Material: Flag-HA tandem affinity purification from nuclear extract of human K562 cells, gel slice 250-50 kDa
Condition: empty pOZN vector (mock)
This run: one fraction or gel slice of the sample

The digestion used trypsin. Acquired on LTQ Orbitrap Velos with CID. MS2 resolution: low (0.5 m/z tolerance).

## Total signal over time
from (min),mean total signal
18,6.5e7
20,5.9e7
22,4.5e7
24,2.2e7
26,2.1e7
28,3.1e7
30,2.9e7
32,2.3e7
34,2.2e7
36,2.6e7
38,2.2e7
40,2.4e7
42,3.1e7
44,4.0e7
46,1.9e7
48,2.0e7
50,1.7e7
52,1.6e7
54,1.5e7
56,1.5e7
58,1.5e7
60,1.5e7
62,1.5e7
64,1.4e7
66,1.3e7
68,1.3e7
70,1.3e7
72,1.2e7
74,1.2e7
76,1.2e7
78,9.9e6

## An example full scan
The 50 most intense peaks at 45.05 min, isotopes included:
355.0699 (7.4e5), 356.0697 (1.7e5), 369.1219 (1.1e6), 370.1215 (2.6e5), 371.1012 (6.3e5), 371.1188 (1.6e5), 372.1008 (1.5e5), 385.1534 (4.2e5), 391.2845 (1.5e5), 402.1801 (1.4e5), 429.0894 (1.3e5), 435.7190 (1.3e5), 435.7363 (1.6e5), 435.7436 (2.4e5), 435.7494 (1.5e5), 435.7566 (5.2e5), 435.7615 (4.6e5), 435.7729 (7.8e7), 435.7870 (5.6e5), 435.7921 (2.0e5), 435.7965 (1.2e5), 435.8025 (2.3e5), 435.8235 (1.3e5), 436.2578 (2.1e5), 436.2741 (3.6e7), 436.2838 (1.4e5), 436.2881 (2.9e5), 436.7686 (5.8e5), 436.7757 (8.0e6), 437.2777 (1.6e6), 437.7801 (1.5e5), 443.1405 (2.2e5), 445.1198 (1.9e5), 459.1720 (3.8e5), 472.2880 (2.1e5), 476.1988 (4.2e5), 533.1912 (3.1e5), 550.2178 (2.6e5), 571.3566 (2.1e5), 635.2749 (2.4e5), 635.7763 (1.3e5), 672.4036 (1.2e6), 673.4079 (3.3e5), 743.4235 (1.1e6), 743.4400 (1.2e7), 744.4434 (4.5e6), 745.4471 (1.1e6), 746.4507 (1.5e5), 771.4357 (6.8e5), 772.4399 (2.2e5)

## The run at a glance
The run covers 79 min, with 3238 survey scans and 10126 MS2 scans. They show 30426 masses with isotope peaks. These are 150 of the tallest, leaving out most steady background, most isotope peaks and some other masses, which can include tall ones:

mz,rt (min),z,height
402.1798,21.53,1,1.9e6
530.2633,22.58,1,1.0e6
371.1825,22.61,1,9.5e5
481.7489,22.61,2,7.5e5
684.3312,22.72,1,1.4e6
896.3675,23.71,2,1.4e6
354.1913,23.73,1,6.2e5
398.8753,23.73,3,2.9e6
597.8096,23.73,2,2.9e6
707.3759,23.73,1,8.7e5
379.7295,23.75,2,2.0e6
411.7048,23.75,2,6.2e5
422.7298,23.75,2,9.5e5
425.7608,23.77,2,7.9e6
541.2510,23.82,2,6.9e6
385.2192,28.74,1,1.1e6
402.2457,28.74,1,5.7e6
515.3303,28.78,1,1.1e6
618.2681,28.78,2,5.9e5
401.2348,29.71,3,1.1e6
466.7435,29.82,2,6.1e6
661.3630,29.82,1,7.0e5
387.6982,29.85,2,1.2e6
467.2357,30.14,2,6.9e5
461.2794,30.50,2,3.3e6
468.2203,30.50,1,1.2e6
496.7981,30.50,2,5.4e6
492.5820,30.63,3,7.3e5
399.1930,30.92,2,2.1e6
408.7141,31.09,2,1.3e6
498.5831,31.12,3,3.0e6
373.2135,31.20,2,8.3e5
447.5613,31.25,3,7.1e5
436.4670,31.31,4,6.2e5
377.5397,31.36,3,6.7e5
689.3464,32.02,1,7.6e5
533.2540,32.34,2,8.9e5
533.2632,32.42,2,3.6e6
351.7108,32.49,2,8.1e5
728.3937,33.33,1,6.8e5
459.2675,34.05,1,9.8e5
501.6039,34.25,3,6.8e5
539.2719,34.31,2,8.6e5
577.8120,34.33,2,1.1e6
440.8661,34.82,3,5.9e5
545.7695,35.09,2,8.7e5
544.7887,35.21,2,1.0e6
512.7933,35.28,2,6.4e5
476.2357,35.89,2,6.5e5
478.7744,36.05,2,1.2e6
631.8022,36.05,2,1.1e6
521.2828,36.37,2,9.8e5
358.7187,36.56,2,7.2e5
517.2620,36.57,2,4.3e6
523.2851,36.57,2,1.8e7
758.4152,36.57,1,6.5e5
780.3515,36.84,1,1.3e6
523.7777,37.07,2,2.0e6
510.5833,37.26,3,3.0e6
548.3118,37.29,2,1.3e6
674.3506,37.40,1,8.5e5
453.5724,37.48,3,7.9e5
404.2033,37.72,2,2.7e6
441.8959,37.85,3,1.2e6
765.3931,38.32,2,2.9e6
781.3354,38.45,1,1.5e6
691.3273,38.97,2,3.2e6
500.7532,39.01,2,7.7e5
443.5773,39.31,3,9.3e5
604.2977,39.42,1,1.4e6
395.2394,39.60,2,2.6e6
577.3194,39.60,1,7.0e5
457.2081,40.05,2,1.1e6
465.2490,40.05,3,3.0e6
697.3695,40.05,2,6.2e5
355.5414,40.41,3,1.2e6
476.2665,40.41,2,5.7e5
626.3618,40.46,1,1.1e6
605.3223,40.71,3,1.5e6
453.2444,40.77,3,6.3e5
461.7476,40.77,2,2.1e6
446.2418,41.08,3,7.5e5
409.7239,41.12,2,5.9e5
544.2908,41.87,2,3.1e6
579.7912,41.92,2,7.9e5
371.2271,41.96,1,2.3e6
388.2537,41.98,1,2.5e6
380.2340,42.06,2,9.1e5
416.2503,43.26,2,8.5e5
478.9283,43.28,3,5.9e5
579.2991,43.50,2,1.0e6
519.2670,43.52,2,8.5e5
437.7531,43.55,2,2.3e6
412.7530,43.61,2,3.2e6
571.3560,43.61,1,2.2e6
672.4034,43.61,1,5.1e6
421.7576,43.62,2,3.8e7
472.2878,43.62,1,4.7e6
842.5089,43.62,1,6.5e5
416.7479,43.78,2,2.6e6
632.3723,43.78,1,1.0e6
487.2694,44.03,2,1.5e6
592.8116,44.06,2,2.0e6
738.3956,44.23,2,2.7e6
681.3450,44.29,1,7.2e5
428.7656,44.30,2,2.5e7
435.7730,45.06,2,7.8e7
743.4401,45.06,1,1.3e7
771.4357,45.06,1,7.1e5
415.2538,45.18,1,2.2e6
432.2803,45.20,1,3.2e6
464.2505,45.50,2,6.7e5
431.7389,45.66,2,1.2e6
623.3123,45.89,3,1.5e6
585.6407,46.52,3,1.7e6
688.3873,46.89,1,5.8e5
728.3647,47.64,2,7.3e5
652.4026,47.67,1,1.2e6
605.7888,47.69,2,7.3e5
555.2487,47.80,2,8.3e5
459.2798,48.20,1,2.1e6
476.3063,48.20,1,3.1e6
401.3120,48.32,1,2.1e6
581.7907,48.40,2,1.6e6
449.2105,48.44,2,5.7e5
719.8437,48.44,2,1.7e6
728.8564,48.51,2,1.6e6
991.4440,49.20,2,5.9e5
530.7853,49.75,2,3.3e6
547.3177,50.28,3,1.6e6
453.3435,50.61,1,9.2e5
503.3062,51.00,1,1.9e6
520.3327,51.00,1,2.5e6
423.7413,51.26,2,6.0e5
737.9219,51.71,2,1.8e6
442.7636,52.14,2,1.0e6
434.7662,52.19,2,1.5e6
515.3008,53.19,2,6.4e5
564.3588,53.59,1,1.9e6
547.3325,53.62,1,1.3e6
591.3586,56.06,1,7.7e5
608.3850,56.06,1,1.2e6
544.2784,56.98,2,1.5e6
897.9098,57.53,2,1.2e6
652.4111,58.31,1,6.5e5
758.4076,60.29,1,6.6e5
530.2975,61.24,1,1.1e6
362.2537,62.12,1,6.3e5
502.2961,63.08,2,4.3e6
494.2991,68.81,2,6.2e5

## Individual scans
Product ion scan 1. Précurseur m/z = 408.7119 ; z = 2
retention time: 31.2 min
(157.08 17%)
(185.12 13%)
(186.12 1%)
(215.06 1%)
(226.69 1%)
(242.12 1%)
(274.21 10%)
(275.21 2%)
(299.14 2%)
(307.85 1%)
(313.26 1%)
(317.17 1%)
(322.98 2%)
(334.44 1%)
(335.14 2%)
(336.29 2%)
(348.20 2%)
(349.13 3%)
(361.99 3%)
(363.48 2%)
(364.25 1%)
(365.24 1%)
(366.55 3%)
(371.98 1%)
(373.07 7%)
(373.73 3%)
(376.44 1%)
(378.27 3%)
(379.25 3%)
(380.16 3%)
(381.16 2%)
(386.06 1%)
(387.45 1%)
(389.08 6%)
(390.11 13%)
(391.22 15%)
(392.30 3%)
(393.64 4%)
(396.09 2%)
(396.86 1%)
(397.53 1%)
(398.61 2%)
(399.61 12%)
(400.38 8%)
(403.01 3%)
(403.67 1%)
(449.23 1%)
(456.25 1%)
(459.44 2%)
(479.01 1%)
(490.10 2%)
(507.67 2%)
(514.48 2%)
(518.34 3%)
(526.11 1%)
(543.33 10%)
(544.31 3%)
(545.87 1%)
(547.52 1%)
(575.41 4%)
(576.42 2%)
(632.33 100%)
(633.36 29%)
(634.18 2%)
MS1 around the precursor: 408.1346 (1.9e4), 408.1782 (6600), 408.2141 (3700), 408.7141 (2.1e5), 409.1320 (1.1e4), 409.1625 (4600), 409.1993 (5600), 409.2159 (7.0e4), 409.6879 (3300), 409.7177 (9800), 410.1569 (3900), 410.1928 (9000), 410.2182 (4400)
Match: ALGGEDVR
Posterior probability: 0.99
Could also be: none found
From: Alpha-2-HS-glycoprotein (AHSG, P12763, Bos taurus), a common contaminant
Explained peaks: 632.33 [y6+], 633.36 [y6+ isotope], 157.08 [a2+ or y1-H2O+], 185.12 [b2+], 399.61 [precursor-H2O++], 543.33 [b6+], 274.21 [y2+], 389.08 [y3+], 575.41 [y5+], 518.34 [y4+], 544.31 [b6+ isotope], 576.42 [y5+ isotope]

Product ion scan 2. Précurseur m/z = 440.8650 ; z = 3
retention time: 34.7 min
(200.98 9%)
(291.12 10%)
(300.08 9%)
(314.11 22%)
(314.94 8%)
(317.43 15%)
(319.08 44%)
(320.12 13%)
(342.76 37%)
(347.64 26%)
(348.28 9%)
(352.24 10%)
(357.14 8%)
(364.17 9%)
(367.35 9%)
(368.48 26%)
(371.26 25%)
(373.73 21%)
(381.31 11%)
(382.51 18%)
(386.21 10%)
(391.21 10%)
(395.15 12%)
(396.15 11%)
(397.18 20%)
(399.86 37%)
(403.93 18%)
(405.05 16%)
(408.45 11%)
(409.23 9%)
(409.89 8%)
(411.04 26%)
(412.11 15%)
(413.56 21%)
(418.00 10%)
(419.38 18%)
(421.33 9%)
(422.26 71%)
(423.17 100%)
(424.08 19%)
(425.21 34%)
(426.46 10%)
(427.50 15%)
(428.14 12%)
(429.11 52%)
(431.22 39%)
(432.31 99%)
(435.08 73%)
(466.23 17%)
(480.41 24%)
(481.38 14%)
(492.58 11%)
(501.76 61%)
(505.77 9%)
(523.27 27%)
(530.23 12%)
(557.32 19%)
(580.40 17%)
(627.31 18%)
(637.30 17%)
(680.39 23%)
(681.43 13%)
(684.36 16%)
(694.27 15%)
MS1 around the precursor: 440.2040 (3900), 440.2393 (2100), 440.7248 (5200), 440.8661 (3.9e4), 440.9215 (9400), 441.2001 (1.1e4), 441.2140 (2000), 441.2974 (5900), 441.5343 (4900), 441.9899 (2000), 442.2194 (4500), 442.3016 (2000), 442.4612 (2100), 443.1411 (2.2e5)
Match: HGGGGGGFGGGGFGSR
Posterior probability: 0.99
Could also be: none found
From: Keratin, type II cytoskeletal 2 epidermal (KRT2, P35908) (or a close relative), a common contaminant
Explained peaks: 423.17 [b6+], 435.08 [precursor-H2O+++], 501.76 [b13++], 319.08 [y3+], 399.86 [b11++], 342.76 [b9++], 523.27 [y5+], 347.64 [y8++], 371.26 [b10++], 314.11 [b8++], 424.08 [b6+ isotope], 627.31 [b8+], 637.30 [y7+], 466.23 [y4+], 580.40 [y6+], 684.36 [b9+], 694.27 [y8+], 530.23 [b14++], 428.14 [b12++], 421.33 [y9++]

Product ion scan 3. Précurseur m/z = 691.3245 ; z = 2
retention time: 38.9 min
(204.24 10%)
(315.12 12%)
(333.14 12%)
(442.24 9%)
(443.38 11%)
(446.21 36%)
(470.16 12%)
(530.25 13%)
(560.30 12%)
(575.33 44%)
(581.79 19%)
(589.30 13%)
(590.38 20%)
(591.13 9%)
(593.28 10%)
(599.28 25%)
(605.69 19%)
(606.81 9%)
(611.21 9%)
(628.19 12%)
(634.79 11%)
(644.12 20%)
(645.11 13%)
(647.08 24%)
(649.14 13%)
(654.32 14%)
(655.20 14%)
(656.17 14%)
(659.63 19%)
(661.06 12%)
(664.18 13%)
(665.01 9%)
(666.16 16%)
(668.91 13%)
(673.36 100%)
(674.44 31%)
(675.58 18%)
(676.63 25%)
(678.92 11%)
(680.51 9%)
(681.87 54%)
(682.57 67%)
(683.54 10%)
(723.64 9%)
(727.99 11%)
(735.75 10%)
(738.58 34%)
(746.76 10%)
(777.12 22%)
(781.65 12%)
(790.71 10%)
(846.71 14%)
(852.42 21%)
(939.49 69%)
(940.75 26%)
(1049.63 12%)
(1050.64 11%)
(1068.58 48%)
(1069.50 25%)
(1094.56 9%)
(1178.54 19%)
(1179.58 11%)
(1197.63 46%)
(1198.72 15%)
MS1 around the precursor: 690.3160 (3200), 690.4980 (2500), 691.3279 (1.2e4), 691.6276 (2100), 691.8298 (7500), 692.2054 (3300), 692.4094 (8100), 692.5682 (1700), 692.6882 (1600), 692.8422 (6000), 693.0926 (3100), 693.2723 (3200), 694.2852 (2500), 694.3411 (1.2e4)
Match: ALEESNYELEGK
Posterior probability: 0.99
Could also be: none found
From: Keratin, type I cytoskeletal 10 (KRT10, P13645) (or a close relative), a common contaminant
Explained peaks: 939.49 [y8+], 682.57 [precursor-H2O++], 1068.58 [y9+], 1197.63 [y10+], 575.33 [y5+], 446.21 [y4+], 738.58 [y6+], 599.28 [y10++], 1069.50 [y9+ isotope], 852.42 [y7+], 644.12 [b6+], 1178.54 [b10+], 1198.72 [y10+ isotope], 530.25 [b5+], 1049.63 [b9+], 333.14 [y3+], 315.12 [y3-H2O+], 1179.58 [b10+ isotope], 443.38 [b4+], 204.24 [y2+]

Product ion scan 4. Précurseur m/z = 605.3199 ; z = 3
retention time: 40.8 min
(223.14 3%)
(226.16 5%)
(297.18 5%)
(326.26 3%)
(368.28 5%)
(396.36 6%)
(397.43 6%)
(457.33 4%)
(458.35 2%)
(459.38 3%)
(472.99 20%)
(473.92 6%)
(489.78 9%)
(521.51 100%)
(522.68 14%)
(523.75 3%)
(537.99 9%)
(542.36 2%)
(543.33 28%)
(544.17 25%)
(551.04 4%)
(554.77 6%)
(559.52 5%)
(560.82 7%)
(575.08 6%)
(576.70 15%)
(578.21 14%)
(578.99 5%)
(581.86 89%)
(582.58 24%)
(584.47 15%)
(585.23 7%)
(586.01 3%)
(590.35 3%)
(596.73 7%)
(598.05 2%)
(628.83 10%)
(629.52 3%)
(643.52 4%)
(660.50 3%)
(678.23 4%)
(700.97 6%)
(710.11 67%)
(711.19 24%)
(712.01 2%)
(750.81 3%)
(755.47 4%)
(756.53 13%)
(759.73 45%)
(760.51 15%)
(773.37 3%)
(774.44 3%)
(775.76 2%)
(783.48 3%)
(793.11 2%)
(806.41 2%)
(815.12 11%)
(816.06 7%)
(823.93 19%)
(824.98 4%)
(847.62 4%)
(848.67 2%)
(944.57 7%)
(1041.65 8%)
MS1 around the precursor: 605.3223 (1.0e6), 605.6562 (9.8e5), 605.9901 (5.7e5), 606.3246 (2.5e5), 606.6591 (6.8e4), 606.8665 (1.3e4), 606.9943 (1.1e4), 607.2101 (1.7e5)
Match: APQVYTIPPPKEQM[Oxidation]AK
Posterior probability: 0.99
Could also be: none found
Explained peaks: 521.51 [y9++], 581.86 [y15+++], 710.11 [y12++], 759.73 [y13++], 472.99 [y8++], 823.93 [y14++], 578.21 [y10++], 756.53 [b7-NH3+], 628.83 [y11++], 1041.65 [y9+], 944.57 [y8+], 396.36 [b4+], 297.18 [b3+], 755.47 [b7-H2O+], 773.37 [b7+], 660.50 [b6+]

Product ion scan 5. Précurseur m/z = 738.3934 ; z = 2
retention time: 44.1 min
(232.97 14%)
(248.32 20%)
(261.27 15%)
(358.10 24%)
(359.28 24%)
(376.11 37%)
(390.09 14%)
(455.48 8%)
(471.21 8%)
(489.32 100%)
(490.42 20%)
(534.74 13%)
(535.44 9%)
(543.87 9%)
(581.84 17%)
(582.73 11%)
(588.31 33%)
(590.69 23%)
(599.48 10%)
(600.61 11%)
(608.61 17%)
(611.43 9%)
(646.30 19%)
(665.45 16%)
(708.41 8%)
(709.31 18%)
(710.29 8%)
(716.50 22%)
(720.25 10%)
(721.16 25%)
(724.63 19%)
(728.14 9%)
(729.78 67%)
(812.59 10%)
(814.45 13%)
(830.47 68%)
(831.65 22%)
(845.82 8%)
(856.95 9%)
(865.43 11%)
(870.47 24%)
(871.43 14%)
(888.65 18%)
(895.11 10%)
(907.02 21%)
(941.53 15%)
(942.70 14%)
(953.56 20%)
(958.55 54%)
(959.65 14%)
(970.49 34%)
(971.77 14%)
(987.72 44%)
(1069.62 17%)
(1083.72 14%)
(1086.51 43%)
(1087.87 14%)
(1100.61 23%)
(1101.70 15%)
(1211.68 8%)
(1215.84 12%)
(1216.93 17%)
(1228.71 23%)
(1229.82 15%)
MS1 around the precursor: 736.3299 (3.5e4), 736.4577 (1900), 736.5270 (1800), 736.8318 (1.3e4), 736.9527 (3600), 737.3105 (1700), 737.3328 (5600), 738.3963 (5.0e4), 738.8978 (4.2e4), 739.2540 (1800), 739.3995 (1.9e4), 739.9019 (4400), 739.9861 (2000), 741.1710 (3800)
Match: FLEQQNQVLQTK
Posterior probability: 0.99
Could also be: none found
From: Keratin, type II cytoskeletal 1 (KRT1, P04264) (or a close relative), a common contaminant
Explained peaks: 489.32 [y4+], 830.47 [y7+], 729.78 [precursor-H2O++], 958.55 [y8+], 987.72 [b8+], 1086.51 [y9+], 376.11 [y3+], 970.49 [b8-NH3+], 588.31 [y5+], 870.47 [b7-H2O+], 1100.61 [b9+], 1228.71 [b10+], 831.65 [y7+ isotope], 716.50 [y6+], 490.42 [y4+ isotope], 248.32 [y2+], 646.30 [b5+], 1069.62 [y9-NH3+], 608.61 [y10++], 261.27 [b2+], 941.53 [y8-NH3+], 1229.82 [b10+ isotope], 1101.70 [b9+ isotope], 959.65 [y8+ isotope], 390.09 [b3+], 1215.84 [y10+], 543.87 [y9++], 1211.68 [b10-NH3+]

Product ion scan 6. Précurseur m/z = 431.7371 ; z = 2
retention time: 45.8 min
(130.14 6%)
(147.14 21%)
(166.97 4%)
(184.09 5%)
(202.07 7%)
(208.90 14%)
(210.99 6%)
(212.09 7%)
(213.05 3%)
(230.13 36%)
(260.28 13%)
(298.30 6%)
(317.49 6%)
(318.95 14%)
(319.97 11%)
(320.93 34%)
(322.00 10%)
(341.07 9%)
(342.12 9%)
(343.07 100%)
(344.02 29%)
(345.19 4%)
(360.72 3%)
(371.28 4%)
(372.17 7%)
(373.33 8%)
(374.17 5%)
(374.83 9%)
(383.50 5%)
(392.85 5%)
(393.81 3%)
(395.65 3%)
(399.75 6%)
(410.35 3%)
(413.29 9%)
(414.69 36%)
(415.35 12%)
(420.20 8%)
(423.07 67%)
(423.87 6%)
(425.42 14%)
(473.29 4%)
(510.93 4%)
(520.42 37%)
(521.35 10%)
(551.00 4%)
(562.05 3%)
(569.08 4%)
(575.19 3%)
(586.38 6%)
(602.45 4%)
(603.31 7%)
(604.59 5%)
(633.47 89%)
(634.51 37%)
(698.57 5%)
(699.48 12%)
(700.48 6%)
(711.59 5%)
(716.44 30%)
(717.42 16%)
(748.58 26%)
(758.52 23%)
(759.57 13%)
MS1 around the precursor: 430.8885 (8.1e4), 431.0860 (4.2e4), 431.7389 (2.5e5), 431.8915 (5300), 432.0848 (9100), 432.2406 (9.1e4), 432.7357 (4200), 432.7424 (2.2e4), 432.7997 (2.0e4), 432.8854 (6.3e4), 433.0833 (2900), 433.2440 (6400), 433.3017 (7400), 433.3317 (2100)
Match: NDIM[Oxidation]LIK
Posterior probability: 0.99
Could also be: none found
From: Trypsin (P00761, Sus scrofa) (or a close relative), a common contaminant
Explained peaks: 343.07 [b3+], 633.47 [y5+], 423.07 [precursor-H2O++], 634.51 [y5+ isotope], 520.42 [y4+], 230.13 [b2+], 716.44 [b6+], 748.58 [y6+], 147.14 [y1+], 717.42 [b6+ isotope], 260.28 [y2+], 699.48 [b6-NH3+], 521.35 [y4+ isotope], 374.83 [y6++], 373.33 [y3+], 603.31 [b5+], 212.09 [b2-H2O+], 202.07 [a2+], 700.48 [b6-NH3+ isotope], 586.38 [b5-NH3+], 130.14 [y1-NH3+], 473.29 [b4-NH3+]

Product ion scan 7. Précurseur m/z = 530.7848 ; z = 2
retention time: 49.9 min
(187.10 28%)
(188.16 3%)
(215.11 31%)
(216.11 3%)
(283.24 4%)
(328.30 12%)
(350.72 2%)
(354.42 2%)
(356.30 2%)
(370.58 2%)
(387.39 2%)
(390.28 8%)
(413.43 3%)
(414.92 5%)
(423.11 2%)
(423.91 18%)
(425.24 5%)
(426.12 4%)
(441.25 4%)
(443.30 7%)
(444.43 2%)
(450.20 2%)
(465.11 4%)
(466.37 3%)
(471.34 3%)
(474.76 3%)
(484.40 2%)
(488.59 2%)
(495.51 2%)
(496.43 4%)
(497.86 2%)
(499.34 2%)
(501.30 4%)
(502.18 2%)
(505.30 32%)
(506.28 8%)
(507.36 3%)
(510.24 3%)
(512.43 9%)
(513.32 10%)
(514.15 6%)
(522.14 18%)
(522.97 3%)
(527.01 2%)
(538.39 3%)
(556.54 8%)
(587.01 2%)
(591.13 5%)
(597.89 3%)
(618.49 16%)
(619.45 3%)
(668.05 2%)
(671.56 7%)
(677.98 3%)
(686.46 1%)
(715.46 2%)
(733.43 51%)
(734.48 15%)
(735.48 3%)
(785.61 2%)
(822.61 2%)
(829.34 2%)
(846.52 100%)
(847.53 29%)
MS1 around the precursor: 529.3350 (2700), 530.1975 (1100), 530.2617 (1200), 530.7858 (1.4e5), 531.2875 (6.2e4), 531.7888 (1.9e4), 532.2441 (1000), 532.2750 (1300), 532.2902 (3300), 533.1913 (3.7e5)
Match: TLLDIDNTR
Posterior probability: 0.99
Could also be: none found
From: Keratin, type I cytoskeletal 9 (KRT9, P35527) (or a close relative), a common contaminant
Explained peaks: 846.52 [y7+], 733.43 [y6+], 505.30 [y4+], 215.11 [b2+], 847.53 [y7+ isotope], 187.10 [a2+], 522.14 [precursor-H2O++], 423.91 [y7++], 618.49 [y5+], 734.48 [y6+ isotope], 328.30 [b3+], 506.28 [y4+ isotope], 556.54 [b5+], 390.28 [y3+], 671.56 [b6+], 443.30 [b4+], 425.24 [b4-H2O+], 538.39 [b5-H2O+], 619.45 [y5+ isotope], 444.43 [b4+ isotope]

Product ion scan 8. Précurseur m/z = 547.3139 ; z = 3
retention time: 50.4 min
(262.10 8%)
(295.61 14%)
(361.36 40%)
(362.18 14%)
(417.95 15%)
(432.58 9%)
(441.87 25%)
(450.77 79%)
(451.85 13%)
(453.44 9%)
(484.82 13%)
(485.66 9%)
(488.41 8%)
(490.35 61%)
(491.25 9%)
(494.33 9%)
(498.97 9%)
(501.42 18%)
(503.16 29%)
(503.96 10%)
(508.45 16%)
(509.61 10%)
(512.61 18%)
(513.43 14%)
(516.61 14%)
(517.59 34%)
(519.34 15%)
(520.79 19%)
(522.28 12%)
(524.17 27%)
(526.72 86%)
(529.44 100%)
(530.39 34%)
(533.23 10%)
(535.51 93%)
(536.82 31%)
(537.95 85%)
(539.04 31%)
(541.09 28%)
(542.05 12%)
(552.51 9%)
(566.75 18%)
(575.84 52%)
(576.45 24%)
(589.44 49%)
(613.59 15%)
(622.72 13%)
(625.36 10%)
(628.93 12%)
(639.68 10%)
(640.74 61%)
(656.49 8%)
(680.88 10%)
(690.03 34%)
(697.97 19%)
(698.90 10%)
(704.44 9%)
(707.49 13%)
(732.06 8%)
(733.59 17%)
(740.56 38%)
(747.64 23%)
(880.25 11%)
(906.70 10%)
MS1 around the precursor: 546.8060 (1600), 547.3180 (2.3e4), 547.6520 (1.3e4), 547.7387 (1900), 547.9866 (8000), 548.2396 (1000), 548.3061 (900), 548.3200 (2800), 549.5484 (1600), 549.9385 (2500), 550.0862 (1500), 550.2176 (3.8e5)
Match: KVPQVSTPTLVEVSR
Posterior probability: 0.99
Could also be: none found
From: Albumin (ALB, P02769, Bos taurus), a common contaminant
Explained peaks: 526.72 [b10++], 450.77 [y8++], 640.74 [b12++], 490.35 [y4+], 575.84 [b11++], 589.44 [y5+], 361.36 [y3+], 740.56 [b7+], 517.59 [b10-H2O++], 690.03 [b13++], 501.42 [y9++], 733.59 [b14++], 362.18 [y3+ isotope], 491.25 [y4+ isotope], 453.44 [b4+], 552.51 [b5+], 262.10 [y2+]

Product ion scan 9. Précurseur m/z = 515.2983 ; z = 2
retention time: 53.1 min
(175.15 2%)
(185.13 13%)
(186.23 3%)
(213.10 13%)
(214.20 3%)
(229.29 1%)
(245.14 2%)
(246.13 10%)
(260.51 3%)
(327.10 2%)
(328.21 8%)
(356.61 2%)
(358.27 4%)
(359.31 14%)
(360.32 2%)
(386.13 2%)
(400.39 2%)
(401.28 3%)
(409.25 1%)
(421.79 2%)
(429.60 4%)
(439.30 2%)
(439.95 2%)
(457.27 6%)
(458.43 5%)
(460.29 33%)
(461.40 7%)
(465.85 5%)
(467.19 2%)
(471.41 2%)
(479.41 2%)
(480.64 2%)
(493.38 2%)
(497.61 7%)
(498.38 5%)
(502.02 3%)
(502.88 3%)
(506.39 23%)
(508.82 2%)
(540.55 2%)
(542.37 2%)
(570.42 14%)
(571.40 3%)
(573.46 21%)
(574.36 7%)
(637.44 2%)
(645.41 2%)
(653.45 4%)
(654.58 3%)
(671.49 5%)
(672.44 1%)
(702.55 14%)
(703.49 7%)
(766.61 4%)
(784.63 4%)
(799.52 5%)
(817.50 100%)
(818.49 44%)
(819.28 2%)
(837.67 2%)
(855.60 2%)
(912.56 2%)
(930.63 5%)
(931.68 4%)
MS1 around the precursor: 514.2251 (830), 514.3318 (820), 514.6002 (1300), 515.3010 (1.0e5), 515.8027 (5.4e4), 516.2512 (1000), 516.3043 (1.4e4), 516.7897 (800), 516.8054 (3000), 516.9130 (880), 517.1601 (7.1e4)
Match: VLDELTLAR
Posterior probability: 0.99
Could also be: none found
From: Keratin, type I cytoskeletal 14 (KRT14, P02533) (or a close relative), a common contaminant
Explained peaks: 817.50 [y7+], 818.49 [y7+ isotope], 460.29 [y4+], 506.39 [precursor-H2O++], 573.46 [y5+], 570.42 [b5+], 702.55 [y6+], 359.31 [y3+], 213.10 [b2+], 185.13 [a2+], 246.13 [y2+], 328.21 [b3+], 461.40 [y4+ isotope], 574.36 [y5+ isotope], 703.49 [y6+ isotope], 457.27 [b4+], 930.63 [y8+], 799.52 [y7-H2O+], 671.49 [b6+], 465.85 [y8++], 766.61 [b7-H2O+], 653.45 [b6-H2O+], 784.63 [b7+], 571.40 [b5+ isotope], 542.37 [a5+], 360.32 [y3+ isotope], 439.30 [b4-H2O+], 855.60 [b8+], 175.15 [y1+], 672.44 [b6+ isotope]

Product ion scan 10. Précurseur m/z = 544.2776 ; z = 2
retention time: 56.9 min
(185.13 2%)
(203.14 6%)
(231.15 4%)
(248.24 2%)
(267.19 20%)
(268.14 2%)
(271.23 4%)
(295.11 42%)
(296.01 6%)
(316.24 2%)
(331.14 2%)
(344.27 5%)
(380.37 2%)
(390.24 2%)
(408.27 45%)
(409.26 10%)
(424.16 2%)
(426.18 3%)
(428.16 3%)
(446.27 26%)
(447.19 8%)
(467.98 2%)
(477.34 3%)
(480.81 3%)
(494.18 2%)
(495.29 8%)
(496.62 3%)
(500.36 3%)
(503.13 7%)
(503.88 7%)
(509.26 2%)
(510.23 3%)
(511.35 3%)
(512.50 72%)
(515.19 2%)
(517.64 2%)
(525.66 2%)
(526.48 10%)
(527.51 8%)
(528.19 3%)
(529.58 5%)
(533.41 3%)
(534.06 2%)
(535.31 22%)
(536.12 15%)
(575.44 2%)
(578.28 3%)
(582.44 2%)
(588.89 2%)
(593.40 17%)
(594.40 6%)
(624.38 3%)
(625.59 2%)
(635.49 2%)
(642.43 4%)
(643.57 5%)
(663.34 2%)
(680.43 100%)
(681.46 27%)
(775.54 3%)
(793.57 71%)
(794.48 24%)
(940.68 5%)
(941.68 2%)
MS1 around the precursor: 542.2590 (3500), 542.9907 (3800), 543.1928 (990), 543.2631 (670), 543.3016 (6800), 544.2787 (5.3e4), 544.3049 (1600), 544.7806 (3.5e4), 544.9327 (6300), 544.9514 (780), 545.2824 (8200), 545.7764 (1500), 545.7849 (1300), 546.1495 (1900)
Match: M[Oxidation]FLSFPTTK
Posterior probability: 0.99
Could also be: none found
From: Hemoglobin subunit alpha (HBA, P01966, Bos taurus) (or a close relative), a common contaminant
Explained peaks: 680.43 [y6+], 793.57 [y7+], 408.27 [b3+], 295.11 [b2+], 681.46 [y6+ isotope], 446.27 [y4+], 794.48 [y7+ isotope], 535.31 [precursor-H2O++], 267.19 [a2+], 593.40 [y5+], 409.26 [b3+ isotope], 447.19 [y4+ isotope], 495.29 [b4+], 594.40 [y5+ isotope], 940.68 [y8+], 231.15 [y2-NH3+], 642.43 [b5+], 477.34 [b4-H2O+], 775.54 [y7-H2O+], 624.38 [b5-H2O+], 390.24 [b3-H2O+], 941.68 [y8+ isotope], 248.24 [y2+]

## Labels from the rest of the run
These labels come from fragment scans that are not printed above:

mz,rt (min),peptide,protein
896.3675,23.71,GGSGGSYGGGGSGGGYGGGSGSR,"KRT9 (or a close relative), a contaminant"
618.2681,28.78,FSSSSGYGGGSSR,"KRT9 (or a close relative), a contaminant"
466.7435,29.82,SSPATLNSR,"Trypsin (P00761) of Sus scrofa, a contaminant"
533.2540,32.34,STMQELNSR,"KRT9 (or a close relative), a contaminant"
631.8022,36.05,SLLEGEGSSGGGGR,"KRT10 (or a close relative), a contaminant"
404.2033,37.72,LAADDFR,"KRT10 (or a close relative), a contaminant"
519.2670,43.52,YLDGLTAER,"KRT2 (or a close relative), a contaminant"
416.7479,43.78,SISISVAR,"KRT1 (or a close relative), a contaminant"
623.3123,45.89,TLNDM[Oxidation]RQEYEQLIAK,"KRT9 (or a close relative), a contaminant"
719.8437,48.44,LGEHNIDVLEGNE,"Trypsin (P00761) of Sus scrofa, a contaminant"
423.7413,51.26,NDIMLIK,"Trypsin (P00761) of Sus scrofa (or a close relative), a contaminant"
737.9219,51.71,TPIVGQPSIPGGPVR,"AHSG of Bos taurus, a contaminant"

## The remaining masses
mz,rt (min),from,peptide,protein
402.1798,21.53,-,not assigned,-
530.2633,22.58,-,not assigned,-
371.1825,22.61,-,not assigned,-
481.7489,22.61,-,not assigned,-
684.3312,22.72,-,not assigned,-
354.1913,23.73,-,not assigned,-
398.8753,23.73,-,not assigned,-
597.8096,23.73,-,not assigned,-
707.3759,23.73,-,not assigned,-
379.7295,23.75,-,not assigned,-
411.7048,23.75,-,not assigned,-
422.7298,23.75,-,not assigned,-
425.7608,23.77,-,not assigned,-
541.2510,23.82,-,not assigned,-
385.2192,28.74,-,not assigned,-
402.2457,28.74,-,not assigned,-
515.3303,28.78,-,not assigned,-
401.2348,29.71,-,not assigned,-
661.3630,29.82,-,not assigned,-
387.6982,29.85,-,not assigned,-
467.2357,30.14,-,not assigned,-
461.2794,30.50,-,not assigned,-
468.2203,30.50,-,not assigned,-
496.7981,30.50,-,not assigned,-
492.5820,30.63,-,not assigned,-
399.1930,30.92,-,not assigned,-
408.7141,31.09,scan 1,ALGGEDVR,"AHSG of Bos taurus, a contaminant"
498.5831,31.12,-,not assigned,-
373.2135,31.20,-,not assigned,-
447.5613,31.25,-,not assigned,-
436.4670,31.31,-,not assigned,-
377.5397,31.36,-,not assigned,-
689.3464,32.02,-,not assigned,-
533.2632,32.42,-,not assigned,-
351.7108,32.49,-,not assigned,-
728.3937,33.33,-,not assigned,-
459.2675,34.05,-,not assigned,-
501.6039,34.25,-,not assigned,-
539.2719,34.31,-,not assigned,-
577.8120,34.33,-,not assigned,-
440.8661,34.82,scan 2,HGGGGGGFGGGGFGSR,"KRT2 (or a close relative), a contaminant"
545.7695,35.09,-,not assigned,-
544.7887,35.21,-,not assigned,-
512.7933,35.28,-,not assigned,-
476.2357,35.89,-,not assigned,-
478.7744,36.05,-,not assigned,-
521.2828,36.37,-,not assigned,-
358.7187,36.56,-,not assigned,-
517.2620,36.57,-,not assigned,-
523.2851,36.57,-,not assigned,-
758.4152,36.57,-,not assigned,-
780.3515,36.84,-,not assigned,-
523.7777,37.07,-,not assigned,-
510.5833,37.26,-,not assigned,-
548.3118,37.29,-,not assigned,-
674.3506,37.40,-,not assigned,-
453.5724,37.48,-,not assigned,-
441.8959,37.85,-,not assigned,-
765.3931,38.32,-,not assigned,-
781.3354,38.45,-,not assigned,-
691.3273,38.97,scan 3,ALEESNYELEGK,"KRT10 (or a close relative), a contaminant"
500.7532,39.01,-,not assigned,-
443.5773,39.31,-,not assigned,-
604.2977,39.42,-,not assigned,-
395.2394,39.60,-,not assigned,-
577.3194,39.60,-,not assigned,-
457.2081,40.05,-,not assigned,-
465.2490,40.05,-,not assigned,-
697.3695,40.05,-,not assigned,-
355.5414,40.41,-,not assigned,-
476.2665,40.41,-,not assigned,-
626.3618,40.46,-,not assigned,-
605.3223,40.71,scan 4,APQVYTIPPPKEQM[Oxidation]AK,-
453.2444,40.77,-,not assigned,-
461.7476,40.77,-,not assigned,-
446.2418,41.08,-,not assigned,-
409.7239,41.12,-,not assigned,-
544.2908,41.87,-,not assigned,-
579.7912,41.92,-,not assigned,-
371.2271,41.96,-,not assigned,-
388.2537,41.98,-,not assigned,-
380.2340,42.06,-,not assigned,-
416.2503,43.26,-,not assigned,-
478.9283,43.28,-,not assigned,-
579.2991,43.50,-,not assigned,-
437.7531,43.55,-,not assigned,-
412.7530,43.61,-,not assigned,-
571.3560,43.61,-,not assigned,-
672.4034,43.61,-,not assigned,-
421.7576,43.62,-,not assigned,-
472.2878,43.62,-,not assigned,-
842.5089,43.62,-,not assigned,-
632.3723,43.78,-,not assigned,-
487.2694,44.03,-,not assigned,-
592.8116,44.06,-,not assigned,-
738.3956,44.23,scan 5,FLEQQNQVLQTK,"KRT1 (or a close relative), a contaminant"
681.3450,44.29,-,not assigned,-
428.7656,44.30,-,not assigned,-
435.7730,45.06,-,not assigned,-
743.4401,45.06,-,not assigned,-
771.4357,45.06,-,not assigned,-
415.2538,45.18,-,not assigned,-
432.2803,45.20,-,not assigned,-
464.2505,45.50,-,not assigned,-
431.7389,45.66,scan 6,NDIM[Oxidation]LIK,"Trypsin (P00761) of Sus scrofa (or a close relative), a contaminant"
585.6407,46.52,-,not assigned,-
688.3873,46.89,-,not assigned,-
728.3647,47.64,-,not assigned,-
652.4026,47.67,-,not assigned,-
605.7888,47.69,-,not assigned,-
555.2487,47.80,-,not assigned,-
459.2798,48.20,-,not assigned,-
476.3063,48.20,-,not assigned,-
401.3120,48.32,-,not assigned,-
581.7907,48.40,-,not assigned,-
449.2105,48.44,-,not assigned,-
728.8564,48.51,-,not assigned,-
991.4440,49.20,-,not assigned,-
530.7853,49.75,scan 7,TLLDIDNTR,"KRT9 (or a close relative), a contaminant"
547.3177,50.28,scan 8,KVPQVSTPTLVEVSR,"ALB of Bos taurus, a contaminant"
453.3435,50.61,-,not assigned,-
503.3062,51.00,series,"probably an ethoxylated polymer, one of a series with steps of C2H4O",-
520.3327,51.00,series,"probably an ethoxylated polymer, one of a series with steps of C2H4O",-
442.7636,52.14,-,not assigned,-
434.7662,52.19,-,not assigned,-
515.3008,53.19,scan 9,VLDELTLAR,"KRT14 (or a close relative), a contaminant"
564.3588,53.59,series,"probably an ethoxylated polymer, one of a series with steps of C2H4O",-
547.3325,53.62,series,"probably an ethoxylated polymer, one of a series with steps of C2H4O",-
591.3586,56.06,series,"probably an ethoxylated polymer, one of a series with steps of C2H4O",-
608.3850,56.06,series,"probably an ethoxylated polymer, one of a series with steps of C2H4O",-
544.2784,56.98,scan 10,M[Oxidation]FLSFPTTK,"HBA of Bos taurus (or a close relative), a contaminant"
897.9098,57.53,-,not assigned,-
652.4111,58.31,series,"probably an ethoxylated polymer, one of a series with steps of C2H4O",-
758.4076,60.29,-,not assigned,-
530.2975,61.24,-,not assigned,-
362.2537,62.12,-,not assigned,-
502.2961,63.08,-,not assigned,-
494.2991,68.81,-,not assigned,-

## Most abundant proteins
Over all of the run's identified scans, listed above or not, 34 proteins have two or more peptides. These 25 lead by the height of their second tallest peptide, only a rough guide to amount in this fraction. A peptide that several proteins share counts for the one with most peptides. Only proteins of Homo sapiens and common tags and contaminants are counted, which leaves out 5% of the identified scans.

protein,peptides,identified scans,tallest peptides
"Keratin, type I cytoskeletal 9 (KRT9, P35527), a common contaminant",36,46,3.8e6 3.3e6 1.5e6
"Keratin, type I cytoskeletal 10 (KRT10, P13645), a common contaminant",30,40,3.2e6 2.7e6 1.4e6
"Keratin, type II cytoskeletal 1 (KRT1, P04264), a common contaminant",47,64,2.7e6 2.6e6 2.5e6
"Trypsin (P00761, Sus scrofa), a common contaminant",13,20,6.1e6 1.7e6 1.2e6
"Hemoglobin subunit alpha (HBA, P01966, Bos taurus), a common contaminant",6,8,3.0e6 1.5e6 1.9e5
"Alpha-2-HS-glycoprotein (AHSG, P12763, Bos taurus), a common contaminant",12,16,1.8e6 1.3e6 1.9e5
"Albumin (ALB, P02769, Bos taurus), a common contaminant",8,13,1.6e6 9.7e5 5.4e5
"Keratin, type II cytoskeletal 2 epidermal (KRT2, P35908), a common contaminant",32,33,1.5e6 8.5e5 5.9e5
"Keratin, type I cytoskeletal 14 (KRT14, P02533), a common contaminant",21,21,6.4e5 6.1e5 3.4e5
"Alpha-1-antiproteinase (SERPINA1, P34955, Bos taurus), a common contaminant",6,6,4.8e5 4.2e5 7.6e4
"Hemoglobin fetal subunit beta (P02081, Bos taurus), a common contaminant",9,10,3.0e5 2.7e5 4.2e4
"Keratin, type II cytoskeletal 6C (KRT6C, P48668) (or a close relative), a common contaminant",12,12,3.4e5 2.5e5 2.2e5
"Keratin, type I cytoskeletal 16 (KRT16, P08779), a common contaminant",10,11,2.6e5 2.2e5 8.8e4
"Keratin, type II cytoskeletal 5 (KRT5, P13647), a common contaminant",6,7,5.1e5 1.9e5 8.3e4
"Antithrombin-III (SERPINC1, P41361, Bos taurus), a common contaminant",6,7,1.7e5 1.6e5 1.1e5
"Keratin, type I cytoskeletal 17 (KRT17, Q04695), a common contaminant",4,5,1.4e5 1.2e5 2.2e4
"Serotransferrin (TF, Q29443, Bos taurus), a common contaminant",7,8,1.4e5 8.3e4 8.2e4
"Apolipoprotein A-I (APOA1, P15497, Bos taurus), a common contaminant",5,5,8.3e4 7.9e4 3.8e4
"Histone H4 (H4C1, P62805)",2,2,8.5e4 6.5e4
"Inter-alpha-trypsin inhibitor heavy chain H4 (ITIH4, Q3T052, Bos taurus), a common contaminant",5,5,2.9e5 6.0e4 6.0e4
"Calmodulin-like protein 5 (CALML5, Q9NZT1), a common contaminant",6,6,7.1e4 5.8e4 4.6e4
"Complement C3 (C3, Q2UVX4, Bos taurus), a common contaminant",13,13,1.2e5 5.2e4 4.3e4
"Heat shock cognate 71 kDa protein (HSPA8, P11142)",4,4,7.5e4 4.7e4 2.9e4
"Alpha-2-macroglobulin (A2M, Q7SIH1, Bos taurus), a common contaminant",4,4,4.0e4 3.2e4 3.1e4
"Desmocollin-1 (DSC1, Q08554), a common contaminant",4,4,4.0e4 2.9e4 1.4e4